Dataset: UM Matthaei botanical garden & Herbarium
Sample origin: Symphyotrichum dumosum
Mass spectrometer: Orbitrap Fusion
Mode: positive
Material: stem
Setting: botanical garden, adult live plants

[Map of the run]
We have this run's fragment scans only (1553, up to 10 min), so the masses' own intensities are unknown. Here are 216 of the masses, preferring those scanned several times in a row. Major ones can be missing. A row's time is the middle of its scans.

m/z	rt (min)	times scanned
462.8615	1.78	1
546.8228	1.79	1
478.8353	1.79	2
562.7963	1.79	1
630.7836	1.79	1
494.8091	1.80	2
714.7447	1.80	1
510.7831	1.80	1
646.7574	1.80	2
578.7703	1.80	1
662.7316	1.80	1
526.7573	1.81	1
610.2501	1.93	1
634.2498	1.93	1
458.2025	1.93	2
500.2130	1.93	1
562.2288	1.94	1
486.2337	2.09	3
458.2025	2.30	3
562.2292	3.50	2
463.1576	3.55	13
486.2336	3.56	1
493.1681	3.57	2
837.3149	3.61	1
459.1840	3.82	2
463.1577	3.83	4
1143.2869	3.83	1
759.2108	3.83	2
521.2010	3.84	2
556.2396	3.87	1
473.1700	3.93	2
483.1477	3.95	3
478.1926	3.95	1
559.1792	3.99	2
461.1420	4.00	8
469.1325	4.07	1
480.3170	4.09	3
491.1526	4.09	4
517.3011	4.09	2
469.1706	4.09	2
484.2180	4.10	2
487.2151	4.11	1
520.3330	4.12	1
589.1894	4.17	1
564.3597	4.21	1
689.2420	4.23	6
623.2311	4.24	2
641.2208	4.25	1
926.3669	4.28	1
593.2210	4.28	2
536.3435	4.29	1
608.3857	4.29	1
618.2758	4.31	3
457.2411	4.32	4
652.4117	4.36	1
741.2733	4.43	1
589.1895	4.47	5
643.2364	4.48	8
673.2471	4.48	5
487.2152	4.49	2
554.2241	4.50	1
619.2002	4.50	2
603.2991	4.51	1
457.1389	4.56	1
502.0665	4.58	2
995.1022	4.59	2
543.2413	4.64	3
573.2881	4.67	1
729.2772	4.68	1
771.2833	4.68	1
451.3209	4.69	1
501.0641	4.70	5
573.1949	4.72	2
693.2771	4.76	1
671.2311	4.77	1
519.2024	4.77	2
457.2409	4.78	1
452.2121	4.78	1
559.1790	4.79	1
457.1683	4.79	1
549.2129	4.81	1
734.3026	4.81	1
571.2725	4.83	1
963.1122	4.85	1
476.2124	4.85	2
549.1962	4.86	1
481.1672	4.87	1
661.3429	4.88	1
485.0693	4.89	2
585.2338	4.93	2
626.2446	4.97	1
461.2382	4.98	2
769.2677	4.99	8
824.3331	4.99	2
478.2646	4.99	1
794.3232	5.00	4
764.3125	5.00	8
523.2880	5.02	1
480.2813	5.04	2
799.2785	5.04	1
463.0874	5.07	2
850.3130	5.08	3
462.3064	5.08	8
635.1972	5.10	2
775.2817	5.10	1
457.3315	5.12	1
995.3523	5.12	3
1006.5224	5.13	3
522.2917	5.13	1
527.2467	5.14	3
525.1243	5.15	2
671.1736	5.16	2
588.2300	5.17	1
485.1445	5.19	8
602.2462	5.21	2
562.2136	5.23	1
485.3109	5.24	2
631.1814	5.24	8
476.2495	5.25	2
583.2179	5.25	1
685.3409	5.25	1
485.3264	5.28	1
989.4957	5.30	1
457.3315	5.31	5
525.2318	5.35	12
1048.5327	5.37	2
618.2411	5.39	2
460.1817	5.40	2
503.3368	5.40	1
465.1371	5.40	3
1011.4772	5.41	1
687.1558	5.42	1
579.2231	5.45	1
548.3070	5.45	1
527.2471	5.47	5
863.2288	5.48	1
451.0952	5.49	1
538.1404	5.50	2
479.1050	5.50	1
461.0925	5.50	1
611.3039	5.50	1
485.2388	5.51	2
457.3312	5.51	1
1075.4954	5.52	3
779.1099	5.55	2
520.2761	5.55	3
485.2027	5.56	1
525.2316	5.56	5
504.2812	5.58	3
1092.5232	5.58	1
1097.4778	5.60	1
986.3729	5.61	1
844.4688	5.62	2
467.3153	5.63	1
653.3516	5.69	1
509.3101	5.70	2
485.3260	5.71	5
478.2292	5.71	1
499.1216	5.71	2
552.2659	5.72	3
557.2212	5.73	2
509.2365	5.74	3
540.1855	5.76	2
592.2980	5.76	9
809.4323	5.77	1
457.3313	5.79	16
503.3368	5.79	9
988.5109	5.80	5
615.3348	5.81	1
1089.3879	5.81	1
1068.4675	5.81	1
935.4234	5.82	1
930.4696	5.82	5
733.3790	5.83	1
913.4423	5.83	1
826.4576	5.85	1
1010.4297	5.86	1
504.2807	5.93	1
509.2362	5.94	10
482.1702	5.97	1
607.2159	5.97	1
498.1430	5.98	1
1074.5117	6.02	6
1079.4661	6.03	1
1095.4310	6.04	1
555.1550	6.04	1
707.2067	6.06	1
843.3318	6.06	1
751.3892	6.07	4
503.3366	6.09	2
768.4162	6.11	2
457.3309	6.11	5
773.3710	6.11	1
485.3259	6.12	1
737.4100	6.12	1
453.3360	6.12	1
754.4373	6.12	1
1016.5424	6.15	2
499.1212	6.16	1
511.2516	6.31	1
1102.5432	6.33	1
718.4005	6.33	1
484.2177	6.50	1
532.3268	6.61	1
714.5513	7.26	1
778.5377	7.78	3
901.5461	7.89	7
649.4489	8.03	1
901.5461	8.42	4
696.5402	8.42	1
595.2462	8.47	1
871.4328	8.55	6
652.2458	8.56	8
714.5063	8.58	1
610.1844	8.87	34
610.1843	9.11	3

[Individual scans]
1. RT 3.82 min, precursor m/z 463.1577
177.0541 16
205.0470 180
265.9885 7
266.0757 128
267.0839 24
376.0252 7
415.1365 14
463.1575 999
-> Assigned ions: 415.1365 C20H24NaO8+, 267.0839 C11H16NaO6+, 205.0470 C9H10NaO4+, 177.0541 C10H9O3+. [M+Na]+ of C21H28O10; best candidate, uncertain: COc1cc(C(O)C(CO)Oc2c(OC)cc(C(O)C(O)CO)cc2OC)ccc1O. Confidence 0.61.
Chance of each structure for C21H28O10 [M+Na]+:
  COc1cc(C(O)C(CO)Oc2c(OC)cc(C(O)C(O)CO)cc2OC)ccc1O 61%
  other 39%

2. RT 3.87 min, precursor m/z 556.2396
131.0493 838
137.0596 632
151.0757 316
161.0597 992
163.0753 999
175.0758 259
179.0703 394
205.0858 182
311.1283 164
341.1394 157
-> Tentatively COc1cc(C(OC2OC(CO)C(O)C(O)C2O)C(CO)Oc2ccc(C=CCO)cc2OC)ccc1O or a related isomer (C26H34O12, [M+NH4]+). Confidence 0.53.

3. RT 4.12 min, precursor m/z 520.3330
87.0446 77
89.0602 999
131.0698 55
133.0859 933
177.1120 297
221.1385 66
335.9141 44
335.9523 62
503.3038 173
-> Peaks explained: 177.1120 C8H17O4+, 133.0859 C6H13O3+, 89.0602 C4H9O2+. C22H46O12, seen as [M+NH4]+. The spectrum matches undecaethylene glycol, OCCOCCOCCOCCOCCOCCOCCOCCOCCOCCOCCO (MSI level 2).

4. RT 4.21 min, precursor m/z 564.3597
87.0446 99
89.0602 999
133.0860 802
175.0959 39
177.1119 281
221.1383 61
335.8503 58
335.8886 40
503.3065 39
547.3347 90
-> Assigned ions: 177.1119 C8H17O4+, 133.0860 C6H13O3+, 89.0602 C4H9O2+. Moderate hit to dodecaethylene glycol, OCCOCCOCCOCCOCCOCCOCCOCCOCCOCCOCCOCCO; C24H50O13 as [M+NH4]+. The formula is firmer than the structure.

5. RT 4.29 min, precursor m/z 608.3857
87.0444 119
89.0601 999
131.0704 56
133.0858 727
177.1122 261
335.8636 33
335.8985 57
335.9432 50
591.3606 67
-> C26H54O14, seen as [M+NH4]+; assigned to HO-PEG13-OH, OCCOCCOCCOCCOCCOCCOCCOCCOCCOCCOCCOCCOCCO. Confidence 0.96.
Chance of each structure for C26H54O14 [M+NH4]+:
  HO-PEG13-OH, OCCOCCOCCOCCOCCOCCOCCOCCOCCOCCOCCOCCOCCO 96%
  other 4%

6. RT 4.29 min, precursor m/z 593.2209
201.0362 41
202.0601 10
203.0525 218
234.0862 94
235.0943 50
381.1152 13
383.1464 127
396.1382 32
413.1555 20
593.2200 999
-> Fragments: 413.1555 C21H26NaO7+, 383.1464 C20H24NaO6+, 381.1152 C16H22NaO9+, 235.0943 C11H16NaO4+, 203.0525 C6H12NaO6+, 201.0362 C6H10NaO6+. Tentatively Rourinoside, COc1cc(C(OC2OC(CO)C(O)C(O)C2O)C(CO)Oc2c(OC)cc(CCCO)cc2OC)ccc1O or a related isomer (C27H38O13, [M+Na]+). Confidence 0.52.
Chance of each structure for C27H38O13 [M+Na]+:
  Rourinoside, COc1cc(C(OC2OC(CO)C(O)C(O)C2O)C(CO)Oc2c(OC)cc(CCCO)cc2OC)ccc1O 42%
  other 58%

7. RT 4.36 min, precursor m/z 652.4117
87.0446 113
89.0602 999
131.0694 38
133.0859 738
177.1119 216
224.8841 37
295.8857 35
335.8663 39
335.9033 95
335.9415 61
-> Peaks explained: 177.1119 C8H17O4+, 133.0859 C6H13O3+, 89.0602 C4H9O2+, 87.0446 C4H7O2+. [M+NH4]+ of C28H58O15, probably HO-PEG14-OH, OCCOCCOCCOCCOCCOCCOCCOCCOCCOCCOCCOCCOCCOCCO. Confidence 0.84.
Chance of each structure for C28H58O15 [M+NH4]+:
  HO-PEG14-OH, OCCOCCOCCOCCOCCOCCOCCOCCOCCOCCOCCOCCOCCOCCO 84%
  other 16%

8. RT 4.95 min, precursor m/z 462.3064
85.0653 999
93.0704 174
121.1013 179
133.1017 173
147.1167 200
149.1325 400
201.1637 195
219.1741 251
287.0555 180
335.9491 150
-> Assigned ions: 149.1325 C11H17+, 85.0653 C5H9O+. Likely formula C23H40O8 ([M+NH4]+, ion C23H44NO8+). Confidence 0.82.

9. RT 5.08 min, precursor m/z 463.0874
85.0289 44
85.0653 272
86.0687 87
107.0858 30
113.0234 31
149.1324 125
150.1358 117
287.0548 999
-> Peaks explained: 287.0548 C15H11O6+, 85.0289 C4H5O2+. Formula C21H18O12, ion [M+H]+. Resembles Kaempferol 3-glucuronide (O=C(O)C1OC(Oc2c(-c3ccc(O)cc3)oc3cc(O)cc(O)c3c2=O)C(O)C(O)C1O) but not peak for peak; possibly an isomer.

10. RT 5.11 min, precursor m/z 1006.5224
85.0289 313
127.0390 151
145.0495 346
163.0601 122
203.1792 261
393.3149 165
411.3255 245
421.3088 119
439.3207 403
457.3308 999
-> Assigned ions: 457.3308 C29H45O4+, 439.3207 C29H43O3+, 145.0495 C6H9O4+, 85.0289 C4H5O2+. Tentatively CC1(C)CCC2(C(=O)OC3OC(CO)C(O)C(O)C3O)CCC3(C)C(=CCC4C5(C)CC(O)C(OC6OC(COC7OC(CO)C(O)C(O)C7O)C(O)C(O)C6O)C(C)(C(=O)O)C5CCC43C)C2C1 or a related isomer (C48H76O21, [M+NH4]+). Confidence 0.52.

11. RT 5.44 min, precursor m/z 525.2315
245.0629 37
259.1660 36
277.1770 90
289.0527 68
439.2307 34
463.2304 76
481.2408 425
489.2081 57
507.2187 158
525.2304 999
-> Assigned product ions: 507.2187 C24H36NaO10+, 481.2408 C23H38NaO9+, 277.1770 C15H26NaO3+. Likely formula C24H38O11 ([M+Na]+, ion C24H38NaO11+). Confidence 0.97.

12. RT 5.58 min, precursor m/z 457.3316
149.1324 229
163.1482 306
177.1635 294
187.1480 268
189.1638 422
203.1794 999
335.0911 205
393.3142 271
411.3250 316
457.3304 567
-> Fragments: 411.3250 C28H43O2+, 393.3142 C28H41O+, 203.1794 C15H23+, 189.1638 C14H21+, 177.1635 C13H21+, 163.1482 C12H19+. Level 3: related to the [M+H]+ ion of Maslinic acid, CC1(C)CCC2(C(=O)O)CCC3(C)C(=CCC4C5(C)CC(O)C(O)C(C)(C)C5CCC43C)C2C1, with -CH4 (-16.0313 Da). Likely C29H44O4, observed as [M+H]+. The link is tentative.

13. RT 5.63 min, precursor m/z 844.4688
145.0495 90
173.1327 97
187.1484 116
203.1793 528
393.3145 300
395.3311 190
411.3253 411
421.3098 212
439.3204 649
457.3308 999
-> Peaks explained: 457.3308 C29H45O4+, 439.3204 C29H43O3+, 203.1793 C15H23+. Likely 3-Glu-28-Glu Medicagenic acid (NMR), CC1(C)CCC2(C(=O)OC3OC(CO)C(O)C(O)C3O)CCC3(C)C(=CCC4C5(C)CC(O)C(OC6OC(CO)C(O)C(O)C6O)C(C)(C(=O)O)C5CCC43C)C2C1 or a close isomer (C42H66O16, [M+NH4]+). Confidence 0.87.

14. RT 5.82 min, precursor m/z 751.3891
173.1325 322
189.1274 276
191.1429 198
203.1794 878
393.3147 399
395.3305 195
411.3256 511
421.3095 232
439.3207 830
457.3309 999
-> Assigned ions: 457.3309 C29H45O4+, 439.3207 C29H43O3+, 411.3256 C28H43O2+, 393.3147 C28H41O+, 203.1794 C15H23+, 173.1325 C13H17+. [M+H]+ of C39H58O14: CC1(C)CCC2(C(=O)O)CCC3(C)C(=CCC4C5(C)CC(O)C(O)C(C)(C(=O)OC6OC(COC(=O)CC(=O)O)C(O)C(O)C6O)C5CCC43C)C2C1, or an isomer much like it. Confidence 0.90.
Chance of each structure for C39H58O14 [M+H]+:
  CC1(C)CCC2(C(=O)O)CCC3(C)C(=CCC4C5(C)CC(O)C(O)C(C)(C(=O)OC6OC(COC(=O)CC(=O)O)C(O)C(O)C6O)C5CCC43C)C2C1 42%
  other 58%

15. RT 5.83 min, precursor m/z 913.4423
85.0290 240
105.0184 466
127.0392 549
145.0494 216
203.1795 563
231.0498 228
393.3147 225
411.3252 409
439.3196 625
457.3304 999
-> Likely 3-(6'-O-Malonyl)-Glu-28-Glu Medicagenic acid (NMR), CC1(C)CCC2(C(=O)OC3OC(CO)C(O)C(O)C3O)CCC3(C)C(=CCC4C5(C)CC(O)C(OC6OC(COC(=O)CC(=O)O)C(O)C(O)C6O)C(C)(C(=O)O)C5CCC43C)C2C1 or a close isomer (C45H68O19, [M+H]+). Confidence 0.75.
Chance of each structure for C45H68O19 [M+H]+:
  3-(6'-O-Malonyl)-Glu-28-Glu Medicagenic acid (NMR), CC1(C)CCC2(C(=O)OC3OC(CO)C(O)C(O)C3O)CCC3(C)C(=CCC4C5(C)CC(O)C(OC6OC(COC(=O)CC(=O)O)C(O)C(O)C6O)C(C)(C(=O)O)C5CCC43C)C2C1 31%
  other 69%

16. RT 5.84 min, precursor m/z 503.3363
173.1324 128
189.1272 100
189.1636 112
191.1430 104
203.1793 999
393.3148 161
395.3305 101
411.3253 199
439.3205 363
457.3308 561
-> Precursor loses CH2O2 to 457.3308, CH2O2 + H2O to 439.3205. Assigned ions: 457.3308 C29H45O4+, 203.1793 C15H23+. [M+H]+ of C30H46O6; best candidate, uncertain: Medicagenic acid, CC1(C)CCC2(C(=O)O)CCC3(C)C(=CCC4C5(C)CC(O)C(O)C(C)(C(=O)O)C5CCC43C)C2C1. Confidence 0.61.
Chance of each structure for C30H46O6 [M+H]+:
  Medicagenic acid, CC1(C)CCC2(C(=O)O)CCC3(C)C(=CCC4C5(C)CC(O)C(O)C(C)(C(=O)O)C5CCC43C)C2C1 61%
  other 39%

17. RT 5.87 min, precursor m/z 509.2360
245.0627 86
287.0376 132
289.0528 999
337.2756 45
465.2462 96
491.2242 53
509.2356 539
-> Peaks explained: 465.2462 C23H38NaO8+, 289.0528 C9H14NaO9+, 287.0376 C9H12NaO9+. Likely formula C24H38O10 ([M+Na]+, ion C24H38NaO10+). Confidence 0.99.

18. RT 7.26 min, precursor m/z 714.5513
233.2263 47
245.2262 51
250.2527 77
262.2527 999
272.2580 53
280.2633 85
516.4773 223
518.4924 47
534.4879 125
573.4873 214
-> Precursor loses C6H12O6 to 534.4879. Fragments: 516.4773 C34H62NO2+, 262.2527 C18H32N+. Tentatively the lipid HexCer 34:2;O3 (C40H75NO9, [M+H]+). Confidence 0.63.

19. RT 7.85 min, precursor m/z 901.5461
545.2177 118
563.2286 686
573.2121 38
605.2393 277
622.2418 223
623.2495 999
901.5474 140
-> Assigned ions: 623.2495 C35H35N4O7+, 605.2393 C35H33N4O6+, 563.2286 C33H31N4O5+, 545.2177 C33H29N4O4+. Tentatively C=CC1=C(C)C2=NC1=CC1=NC(=C(CC)C1=CO)C=c1[nH]c3c(c1C)C(=O)C(O)(C(=O)OC)C=3C1=NC(=C2)C(C)C1CCC(=O)OCC=C(C)CCCC(C)CCCC(C)CCCC(C)C or a related isomer (C55H72N4O7, [M+H]+). Confidence 0.51.

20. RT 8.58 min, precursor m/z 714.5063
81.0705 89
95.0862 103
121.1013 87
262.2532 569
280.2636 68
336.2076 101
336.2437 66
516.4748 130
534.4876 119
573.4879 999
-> Assigned product ions: 573.4879 C37H65O4+, 534.4876 C34H64NO3+, 262.2532 C18H32N+, 121.1013 C9H13+, 95.0862 C7H11+, 81.0705 C6H9+. phosphatidylethanolamine; PE 34:3; C39H72NO8P; [M+H]+.

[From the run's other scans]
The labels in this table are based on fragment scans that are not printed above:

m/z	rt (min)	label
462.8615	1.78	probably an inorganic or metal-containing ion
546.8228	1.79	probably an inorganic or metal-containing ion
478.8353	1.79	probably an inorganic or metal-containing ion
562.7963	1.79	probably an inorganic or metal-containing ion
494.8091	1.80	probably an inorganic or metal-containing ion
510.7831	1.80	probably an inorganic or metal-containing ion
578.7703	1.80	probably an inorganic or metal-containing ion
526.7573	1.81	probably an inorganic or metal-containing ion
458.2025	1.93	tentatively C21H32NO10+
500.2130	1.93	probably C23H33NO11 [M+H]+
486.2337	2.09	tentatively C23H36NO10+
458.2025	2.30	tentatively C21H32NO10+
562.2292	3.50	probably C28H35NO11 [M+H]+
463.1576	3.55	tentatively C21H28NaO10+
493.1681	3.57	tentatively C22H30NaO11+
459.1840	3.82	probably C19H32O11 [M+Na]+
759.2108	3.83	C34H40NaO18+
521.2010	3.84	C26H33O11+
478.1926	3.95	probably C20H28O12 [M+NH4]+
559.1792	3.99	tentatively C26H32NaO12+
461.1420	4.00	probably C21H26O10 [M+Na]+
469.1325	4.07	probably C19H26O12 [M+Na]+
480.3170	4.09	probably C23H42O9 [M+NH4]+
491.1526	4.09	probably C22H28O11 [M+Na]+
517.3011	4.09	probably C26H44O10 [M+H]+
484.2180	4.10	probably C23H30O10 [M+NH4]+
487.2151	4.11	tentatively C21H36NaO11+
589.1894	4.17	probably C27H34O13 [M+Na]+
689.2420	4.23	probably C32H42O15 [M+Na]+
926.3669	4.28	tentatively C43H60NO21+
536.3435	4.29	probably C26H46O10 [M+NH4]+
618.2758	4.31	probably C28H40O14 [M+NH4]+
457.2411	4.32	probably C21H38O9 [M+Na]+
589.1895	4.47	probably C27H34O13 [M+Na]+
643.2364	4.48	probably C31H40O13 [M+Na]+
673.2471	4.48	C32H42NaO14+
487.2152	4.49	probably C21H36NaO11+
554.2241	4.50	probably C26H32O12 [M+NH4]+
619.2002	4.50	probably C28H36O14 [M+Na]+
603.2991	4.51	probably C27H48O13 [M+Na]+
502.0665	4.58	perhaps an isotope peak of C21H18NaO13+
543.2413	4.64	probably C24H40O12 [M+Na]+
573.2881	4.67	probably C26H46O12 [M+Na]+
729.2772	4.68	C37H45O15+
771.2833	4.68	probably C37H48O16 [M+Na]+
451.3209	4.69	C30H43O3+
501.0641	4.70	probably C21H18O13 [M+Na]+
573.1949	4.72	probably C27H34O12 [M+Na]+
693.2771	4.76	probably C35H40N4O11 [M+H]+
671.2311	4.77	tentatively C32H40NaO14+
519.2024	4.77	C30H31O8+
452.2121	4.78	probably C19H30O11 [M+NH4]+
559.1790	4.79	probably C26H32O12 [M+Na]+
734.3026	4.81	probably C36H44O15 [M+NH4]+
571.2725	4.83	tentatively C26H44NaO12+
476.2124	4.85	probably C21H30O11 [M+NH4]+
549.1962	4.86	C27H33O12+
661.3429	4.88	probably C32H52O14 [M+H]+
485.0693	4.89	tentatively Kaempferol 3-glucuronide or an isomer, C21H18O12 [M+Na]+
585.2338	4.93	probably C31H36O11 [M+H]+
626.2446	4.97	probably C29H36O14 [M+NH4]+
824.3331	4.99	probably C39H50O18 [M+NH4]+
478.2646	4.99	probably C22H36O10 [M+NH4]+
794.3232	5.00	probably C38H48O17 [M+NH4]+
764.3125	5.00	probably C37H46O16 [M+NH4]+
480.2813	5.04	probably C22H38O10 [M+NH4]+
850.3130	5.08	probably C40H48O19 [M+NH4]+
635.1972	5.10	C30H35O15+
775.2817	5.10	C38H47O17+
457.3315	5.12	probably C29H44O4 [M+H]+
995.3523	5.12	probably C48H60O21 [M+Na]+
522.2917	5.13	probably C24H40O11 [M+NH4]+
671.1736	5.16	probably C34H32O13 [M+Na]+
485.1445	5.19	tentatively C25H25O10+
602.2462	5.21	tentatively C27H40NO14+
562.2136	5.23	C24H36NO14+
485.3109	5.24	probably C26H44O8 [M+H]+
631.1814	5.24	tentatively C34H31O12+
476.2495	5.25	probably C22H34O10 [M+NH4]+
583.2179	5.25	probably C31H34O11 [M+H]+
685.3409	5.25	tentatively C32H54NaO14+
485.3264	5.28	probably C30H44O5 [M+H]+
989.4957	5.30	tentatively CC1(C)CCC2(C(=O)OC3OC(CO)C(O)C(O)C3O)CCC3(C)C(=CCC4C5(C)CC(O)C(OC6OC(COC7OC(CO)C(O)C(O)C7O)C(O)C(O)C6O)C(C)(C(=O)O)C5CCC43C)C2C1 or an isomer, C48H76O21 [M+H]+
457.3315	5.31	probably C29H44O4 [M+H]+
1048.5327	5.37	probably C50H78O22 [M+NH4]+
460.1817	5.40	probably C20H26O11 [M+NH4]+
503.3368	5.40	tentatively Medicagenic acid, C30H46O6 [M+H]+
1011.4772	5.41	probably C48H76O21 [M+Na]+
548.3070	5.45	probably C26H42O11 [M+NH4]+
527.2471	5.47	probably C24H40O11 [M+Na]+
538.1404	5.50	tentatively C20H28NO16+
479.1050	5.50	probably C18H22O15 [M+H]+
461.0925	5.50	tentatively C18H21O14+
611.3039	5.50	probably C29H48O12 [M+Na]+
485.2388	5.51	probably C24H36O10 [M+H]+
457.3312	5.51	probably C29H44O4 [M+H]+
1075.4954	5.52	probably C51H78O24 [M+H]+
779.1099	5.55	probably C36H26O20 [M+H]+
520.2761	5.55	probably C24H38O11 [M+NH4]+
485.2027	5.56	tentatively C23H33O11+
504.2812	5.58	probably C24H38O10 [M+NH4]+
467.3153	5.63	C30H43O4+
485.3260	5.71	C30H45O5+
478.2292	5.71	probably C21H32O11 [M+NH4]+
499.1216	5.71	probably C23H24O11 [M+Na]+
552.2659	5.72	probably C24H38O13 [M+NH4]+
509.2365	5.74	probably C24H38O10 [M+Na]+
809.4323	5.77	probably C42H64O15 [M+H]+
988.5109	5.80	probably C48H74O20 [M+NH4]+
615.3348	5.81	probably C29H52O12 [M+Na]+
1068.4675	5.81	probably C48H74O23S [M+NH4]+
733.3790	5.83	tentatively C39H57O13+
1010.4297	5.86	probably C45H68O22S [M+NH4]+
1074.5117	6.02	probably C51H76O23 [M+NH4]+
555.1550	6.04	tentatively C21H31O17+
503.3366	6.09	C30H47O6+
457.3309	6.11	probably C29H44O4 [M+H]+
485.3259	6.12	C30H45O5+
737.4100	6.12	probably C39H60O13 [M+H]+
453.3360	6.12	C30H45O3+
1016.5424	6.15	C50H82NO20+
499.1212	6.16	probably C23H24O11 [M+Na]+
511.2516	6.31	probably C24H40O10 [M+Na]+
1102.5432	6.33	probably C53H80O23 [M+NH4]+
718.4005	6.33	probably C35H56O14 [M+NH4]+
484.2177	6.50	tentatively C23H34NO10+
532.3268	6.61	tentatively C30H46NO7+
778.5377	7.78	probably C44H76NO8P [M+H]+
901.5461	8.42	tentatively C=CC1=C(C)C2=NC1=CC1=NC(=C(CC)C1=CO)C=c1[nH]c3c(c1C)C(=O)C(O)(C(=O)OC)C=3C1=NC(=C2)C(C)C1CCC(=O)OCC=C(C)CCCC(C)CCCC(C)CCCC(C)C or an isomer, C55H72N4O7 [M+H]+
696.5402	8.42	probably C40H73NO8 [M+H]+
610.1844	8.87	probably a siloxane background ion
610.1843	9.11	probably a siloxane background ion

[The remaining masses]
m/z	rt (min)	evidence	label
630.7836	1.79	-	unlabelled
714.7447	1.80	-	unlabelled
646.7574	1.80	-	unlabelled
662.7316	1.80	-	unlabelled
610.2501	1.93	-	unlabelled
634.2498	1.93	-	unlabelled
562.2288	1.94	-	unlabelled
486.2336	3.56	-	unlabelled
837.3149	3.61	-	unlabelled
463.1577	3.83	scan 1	tentatively COc1cc(C(O)C(CO)Oc2c(OC)cc(C(O)C(O)CO)cc2OC)ccc1O, C21H28O10 [M+Na]+
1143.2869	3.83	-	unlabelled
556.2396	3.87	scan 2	tentatively COc1cc(C(OC2OC(CO)C(O)C(O)C2O)C(CO)Oc2ccc(C=CCO)cc2OC)ccc1O or an isomer, C26H34O12 [M+NH4]+
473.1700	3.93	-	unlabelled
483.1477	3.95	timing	probably [M+Na]+ of the molecule that gives 478.1926 (C20H28O12)
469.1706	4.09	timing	probably [M+H]+ of the molecule that gives 491.1526 (C22H28O11)
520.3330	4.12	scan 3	putatively undecaethylene glycol, C22H46O12 [M+NH4]+, usually a lab contaminant
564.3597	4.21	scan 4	tentatively dodecaethylene glycol or an isomer, C24H50O13 [M+NH4]+, usually a lab contaminant
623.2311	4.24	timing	probably [M+Na]+ of the molecule that gives 618.2758 (C28H40O14)
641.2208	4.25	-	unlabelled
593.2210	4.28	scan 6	tentatively Rourinoside or an isomer, C27H38O13 [M+Na]+
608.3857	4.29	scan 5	HO-PEG13-OH, C26H54O14 [M+NH4]+, usually a lab contaminant
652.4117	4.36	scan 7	likely HO-PEG14-OH, C28H58O15 [M+NH4]+, usually a lab contaminant
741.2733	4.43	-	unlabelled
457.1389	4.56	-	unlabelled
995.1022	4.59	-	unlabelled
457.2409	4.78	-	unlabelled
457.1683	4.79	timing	probably [M+Na]+ of the molecule that gives 452.2121 (C19H30O11)
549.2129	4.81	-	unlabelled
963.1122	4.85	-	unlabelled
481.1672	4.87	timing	probably [M+Na]+ of the molecule that gives 476.2124 (C21H30O11)
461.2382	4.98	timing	probably [M+H]+ of the molecule that gives 478.2646 (C22H36O10)
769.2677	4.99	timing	probably [M+Na]+ of the molecule that gives 764.3125 (C37H46O16)
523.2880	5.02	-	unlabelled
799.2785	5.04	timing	probably [M+Na]+ of the molecule that gives 794.3232 (C38H48O17)
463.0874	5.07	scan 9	tentatively Kaempferol 3-glucuronide or an isomer, C21H18O12 [M+H]+
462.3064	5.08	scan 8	probably C23H40O8 [M+NH4]+
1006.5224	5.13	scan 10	tentatively CC1(C)CCC2(C(=O)OC3OC(CO)C(O)C(O)C3O)CCC3(C)C(=CCC4C5(C)CC(O)C(OC6OC(COC7OC(CO)C(O)C(O)C7O)C(O)C(O)C6O)C(C)(C(=O)O)C5CCC43C)C2C1 or an isomer, C48H76O21 [M+NH4]+
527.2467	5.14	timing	probably [M+Na]+ of the molecule that gives 522.2917 (C24H40O11)
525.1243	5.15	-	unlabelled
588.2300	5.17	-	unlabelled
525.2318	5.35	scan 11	probably C24H38O11 [M+Na]+
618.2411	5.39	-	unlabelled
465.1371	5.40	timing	probably [M+Na]+ of the molecule that gives 460.1817 (C20H26O11)
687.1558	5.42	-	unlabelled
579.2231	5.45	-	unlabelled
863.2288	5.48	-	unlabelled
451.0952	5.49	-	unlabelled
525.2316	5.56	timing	probably [M+Na]+ of the molecule that gives 520.2761 (C24H38O11)
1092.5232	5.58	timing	probably [M+NH4]+ of the molecule that gives 1075.4954 (C51H78O24)
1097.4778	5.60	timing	probably [M+Na]+ of the molecule that gives 1075.4954 (C51H78O24)
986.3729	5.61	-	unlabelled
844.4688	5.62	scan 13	likely 3-Glu-28-Glu Medicagenic acid (NMR) or an isomer, C42H66O16 [M+NH4]+
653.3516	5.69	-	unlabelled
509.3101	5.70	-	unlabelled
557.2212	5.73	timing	probably [M+Na]+ of the molecule that gives 552.2659 (C24H38O13)
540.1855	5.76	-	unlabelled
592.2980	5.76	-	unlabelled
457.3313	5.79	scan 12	probably C29H44O4 [M+H]+
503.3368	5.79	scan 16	tentatively Medicagenic acid, C30H46O6 [M+H]+
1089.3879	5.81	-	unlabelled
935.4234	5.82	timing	probably [M+Na]+ of the molecule that gives 913.4423 (C45H68O19)
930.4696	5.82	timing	probably [M+NH4]+ of the molecule that gives 913.4423 (C45H68O19)
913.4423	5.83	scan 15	likely 3-(6'-O-Malonyl)-Glu-28-Glu Medicagenic acid (NMR) or an isomer, C45H68O19 [M+H]+
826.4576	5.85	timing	probably [M+NH4]+ of the molecule that gives 809.4323 (C42H64O15)
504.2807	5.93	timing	probably [M+NH4]+ of the molecule that gives 509.2362 (C24H38O10)
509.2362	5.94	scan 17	probably C24H38O10 [M+Na]+
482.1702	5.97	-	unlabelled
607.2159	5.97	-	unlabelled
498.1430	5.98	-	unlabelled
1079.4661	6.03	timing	probably [M+Na]+ of the molecule that gives 1074.5117 (C51H76O23)
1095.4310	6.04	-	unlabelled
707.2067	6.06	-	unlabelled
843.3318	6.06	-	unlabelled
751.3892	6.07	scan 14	CC1(C)CCC2(C(=O)O)CCC3(C)C(=CCC4C5(C)CC(O)C(O)C(C)(C(=O)OC6OC(COC(=O)CC(=O)O)C(O)C(O)C6O)C5CCC43C)C2C1 or an isomer, C39H58O14 [M+H]+
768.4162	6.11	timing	probably [M+NH4]+ of the molecule that gives 751.3892 (C39H58O14)
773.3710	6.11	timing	probably [M+Na]+ of the molecule that gives 751.3892 (C39H58O14)
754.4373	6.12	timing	probably [M+NH4]+ of the molecule that gives 737.4100 (C39H60O13)
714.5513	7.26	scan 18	tentatively HexCer 34:2;O3, C40H75NO9 [M+H]+
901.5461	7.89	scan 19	tentatively C=CC1=C(C)C2=NC1=CC1=NC(=C(CC)C1=CO)C=c1[nH]c3c(c1C)C(=O)C(O)(C(=O)OC)C=3C1=NC(=C2)C(C)C1CCC(=O)OCC=C(C)CCCC(C)CCCC(C)CCCC(C)C or an isomer, C55H72N4O7 [M+H]+
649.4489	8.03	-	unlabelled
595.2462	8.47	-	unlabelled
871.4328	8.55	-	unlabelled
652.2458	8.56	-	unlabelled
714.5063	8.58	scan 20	PE 34:3, C39H72NO8P [M+H]+

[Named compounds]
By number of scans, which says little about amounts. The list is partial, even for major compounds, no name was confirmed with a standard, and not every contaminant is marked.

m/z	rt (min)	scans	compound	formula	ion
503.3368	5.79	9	tentatively Medicagenic acid	C30H46O6	[M+H]+
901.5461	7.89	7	tentatively C=CC1=C(C)C2=NC1=CC1=NC(=C(CC)C1=CO)C=c1[nH]c3c(c1C)C(=O)C(O)(C(=O)OC)C=3C1=NC(=C2)C(C)C1CCC(=O)OCC=C(C)CCCC(C)CCCC(C)CCCC(C)C or an isomer	C55H72N4O7	[M+H]+
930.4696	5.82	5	likely 3-(6'-O-Malonyl)-Glu-28-Glu Medicagenic acid (NMR) or an isomer	C45H68O19	probably [M+NH4]+
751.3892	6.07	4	CC1(C)CCC2(C(=O)O)CCC3(C)C(=CCC4C5(C)CC(O)C(O)C(C)(C(=O)OC6OC(COC(=O)CC(=O)O)C(O)C(O)C6O)C5CCC43C)C2C1 or an isomer	C39H58O14	[M+H]+
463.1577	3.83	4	tentatively COc1cc(C(O)C(CO)Oc2c(OC)cc(C(O)C(O)CO)cc2OC)ccc1O	C21H28O10	[M+Na]+
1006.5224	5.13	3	tentatively CC1(C)CCC2(C(=O)OC3OC(CO)C(O)C(O)C3O)CCC3(C)C(=CCC4C5(C)CC(O)C(OC6OC(COC7OC(CO)C(O)C(O)C7O)C(O)C(O)C6O)C(C)(C(=O)O)C5CCC43C)C2C1 or an isomer	C48H76O21	[M+NH4]+
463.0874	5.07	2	tentatively Kaempferol 3-glucuronide or an isomer	C21H18O12	[M+H]+
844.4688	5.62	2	likely 3-Glu-28-Glu Medicagenic acid (NMR) or an isomer	C42H66O16	[M+NH4]+
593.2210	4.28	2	tentatively Rourinoside or an isomer	C27H38O13	[M+Na]+
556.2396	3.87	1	tentatively COc1cc(C(OC2OC(CO)C(O)C(O)C2O)C(CO)Oc2ccc(C=CCO)cc2OC)ccc1O or an isomer	C26H34O12	[M+NH4]+
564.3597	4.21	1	tentatively dodecaethylene glycol or an isomer, usually a lab contaminant	C24H50O13	[M+NH4]+
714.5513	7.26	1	tentatively HexCer 34:2;O3	C40H75NO9	[M+H]+
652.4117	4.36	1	likely HO-PEG14-OH, usually a lab contaminant	C28H58O15	[M+NH4]+
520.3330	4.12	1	putatively undecaethylene glycol, usually a lab contaminant	C22H46O12	[M+NH4]+
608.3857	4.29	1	HO-PEG13-OH, usually a lab contaminant	C26H54O14	[M+NH4]+
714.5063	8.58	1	PE 34:3	C39H72NO8P	[M+H]+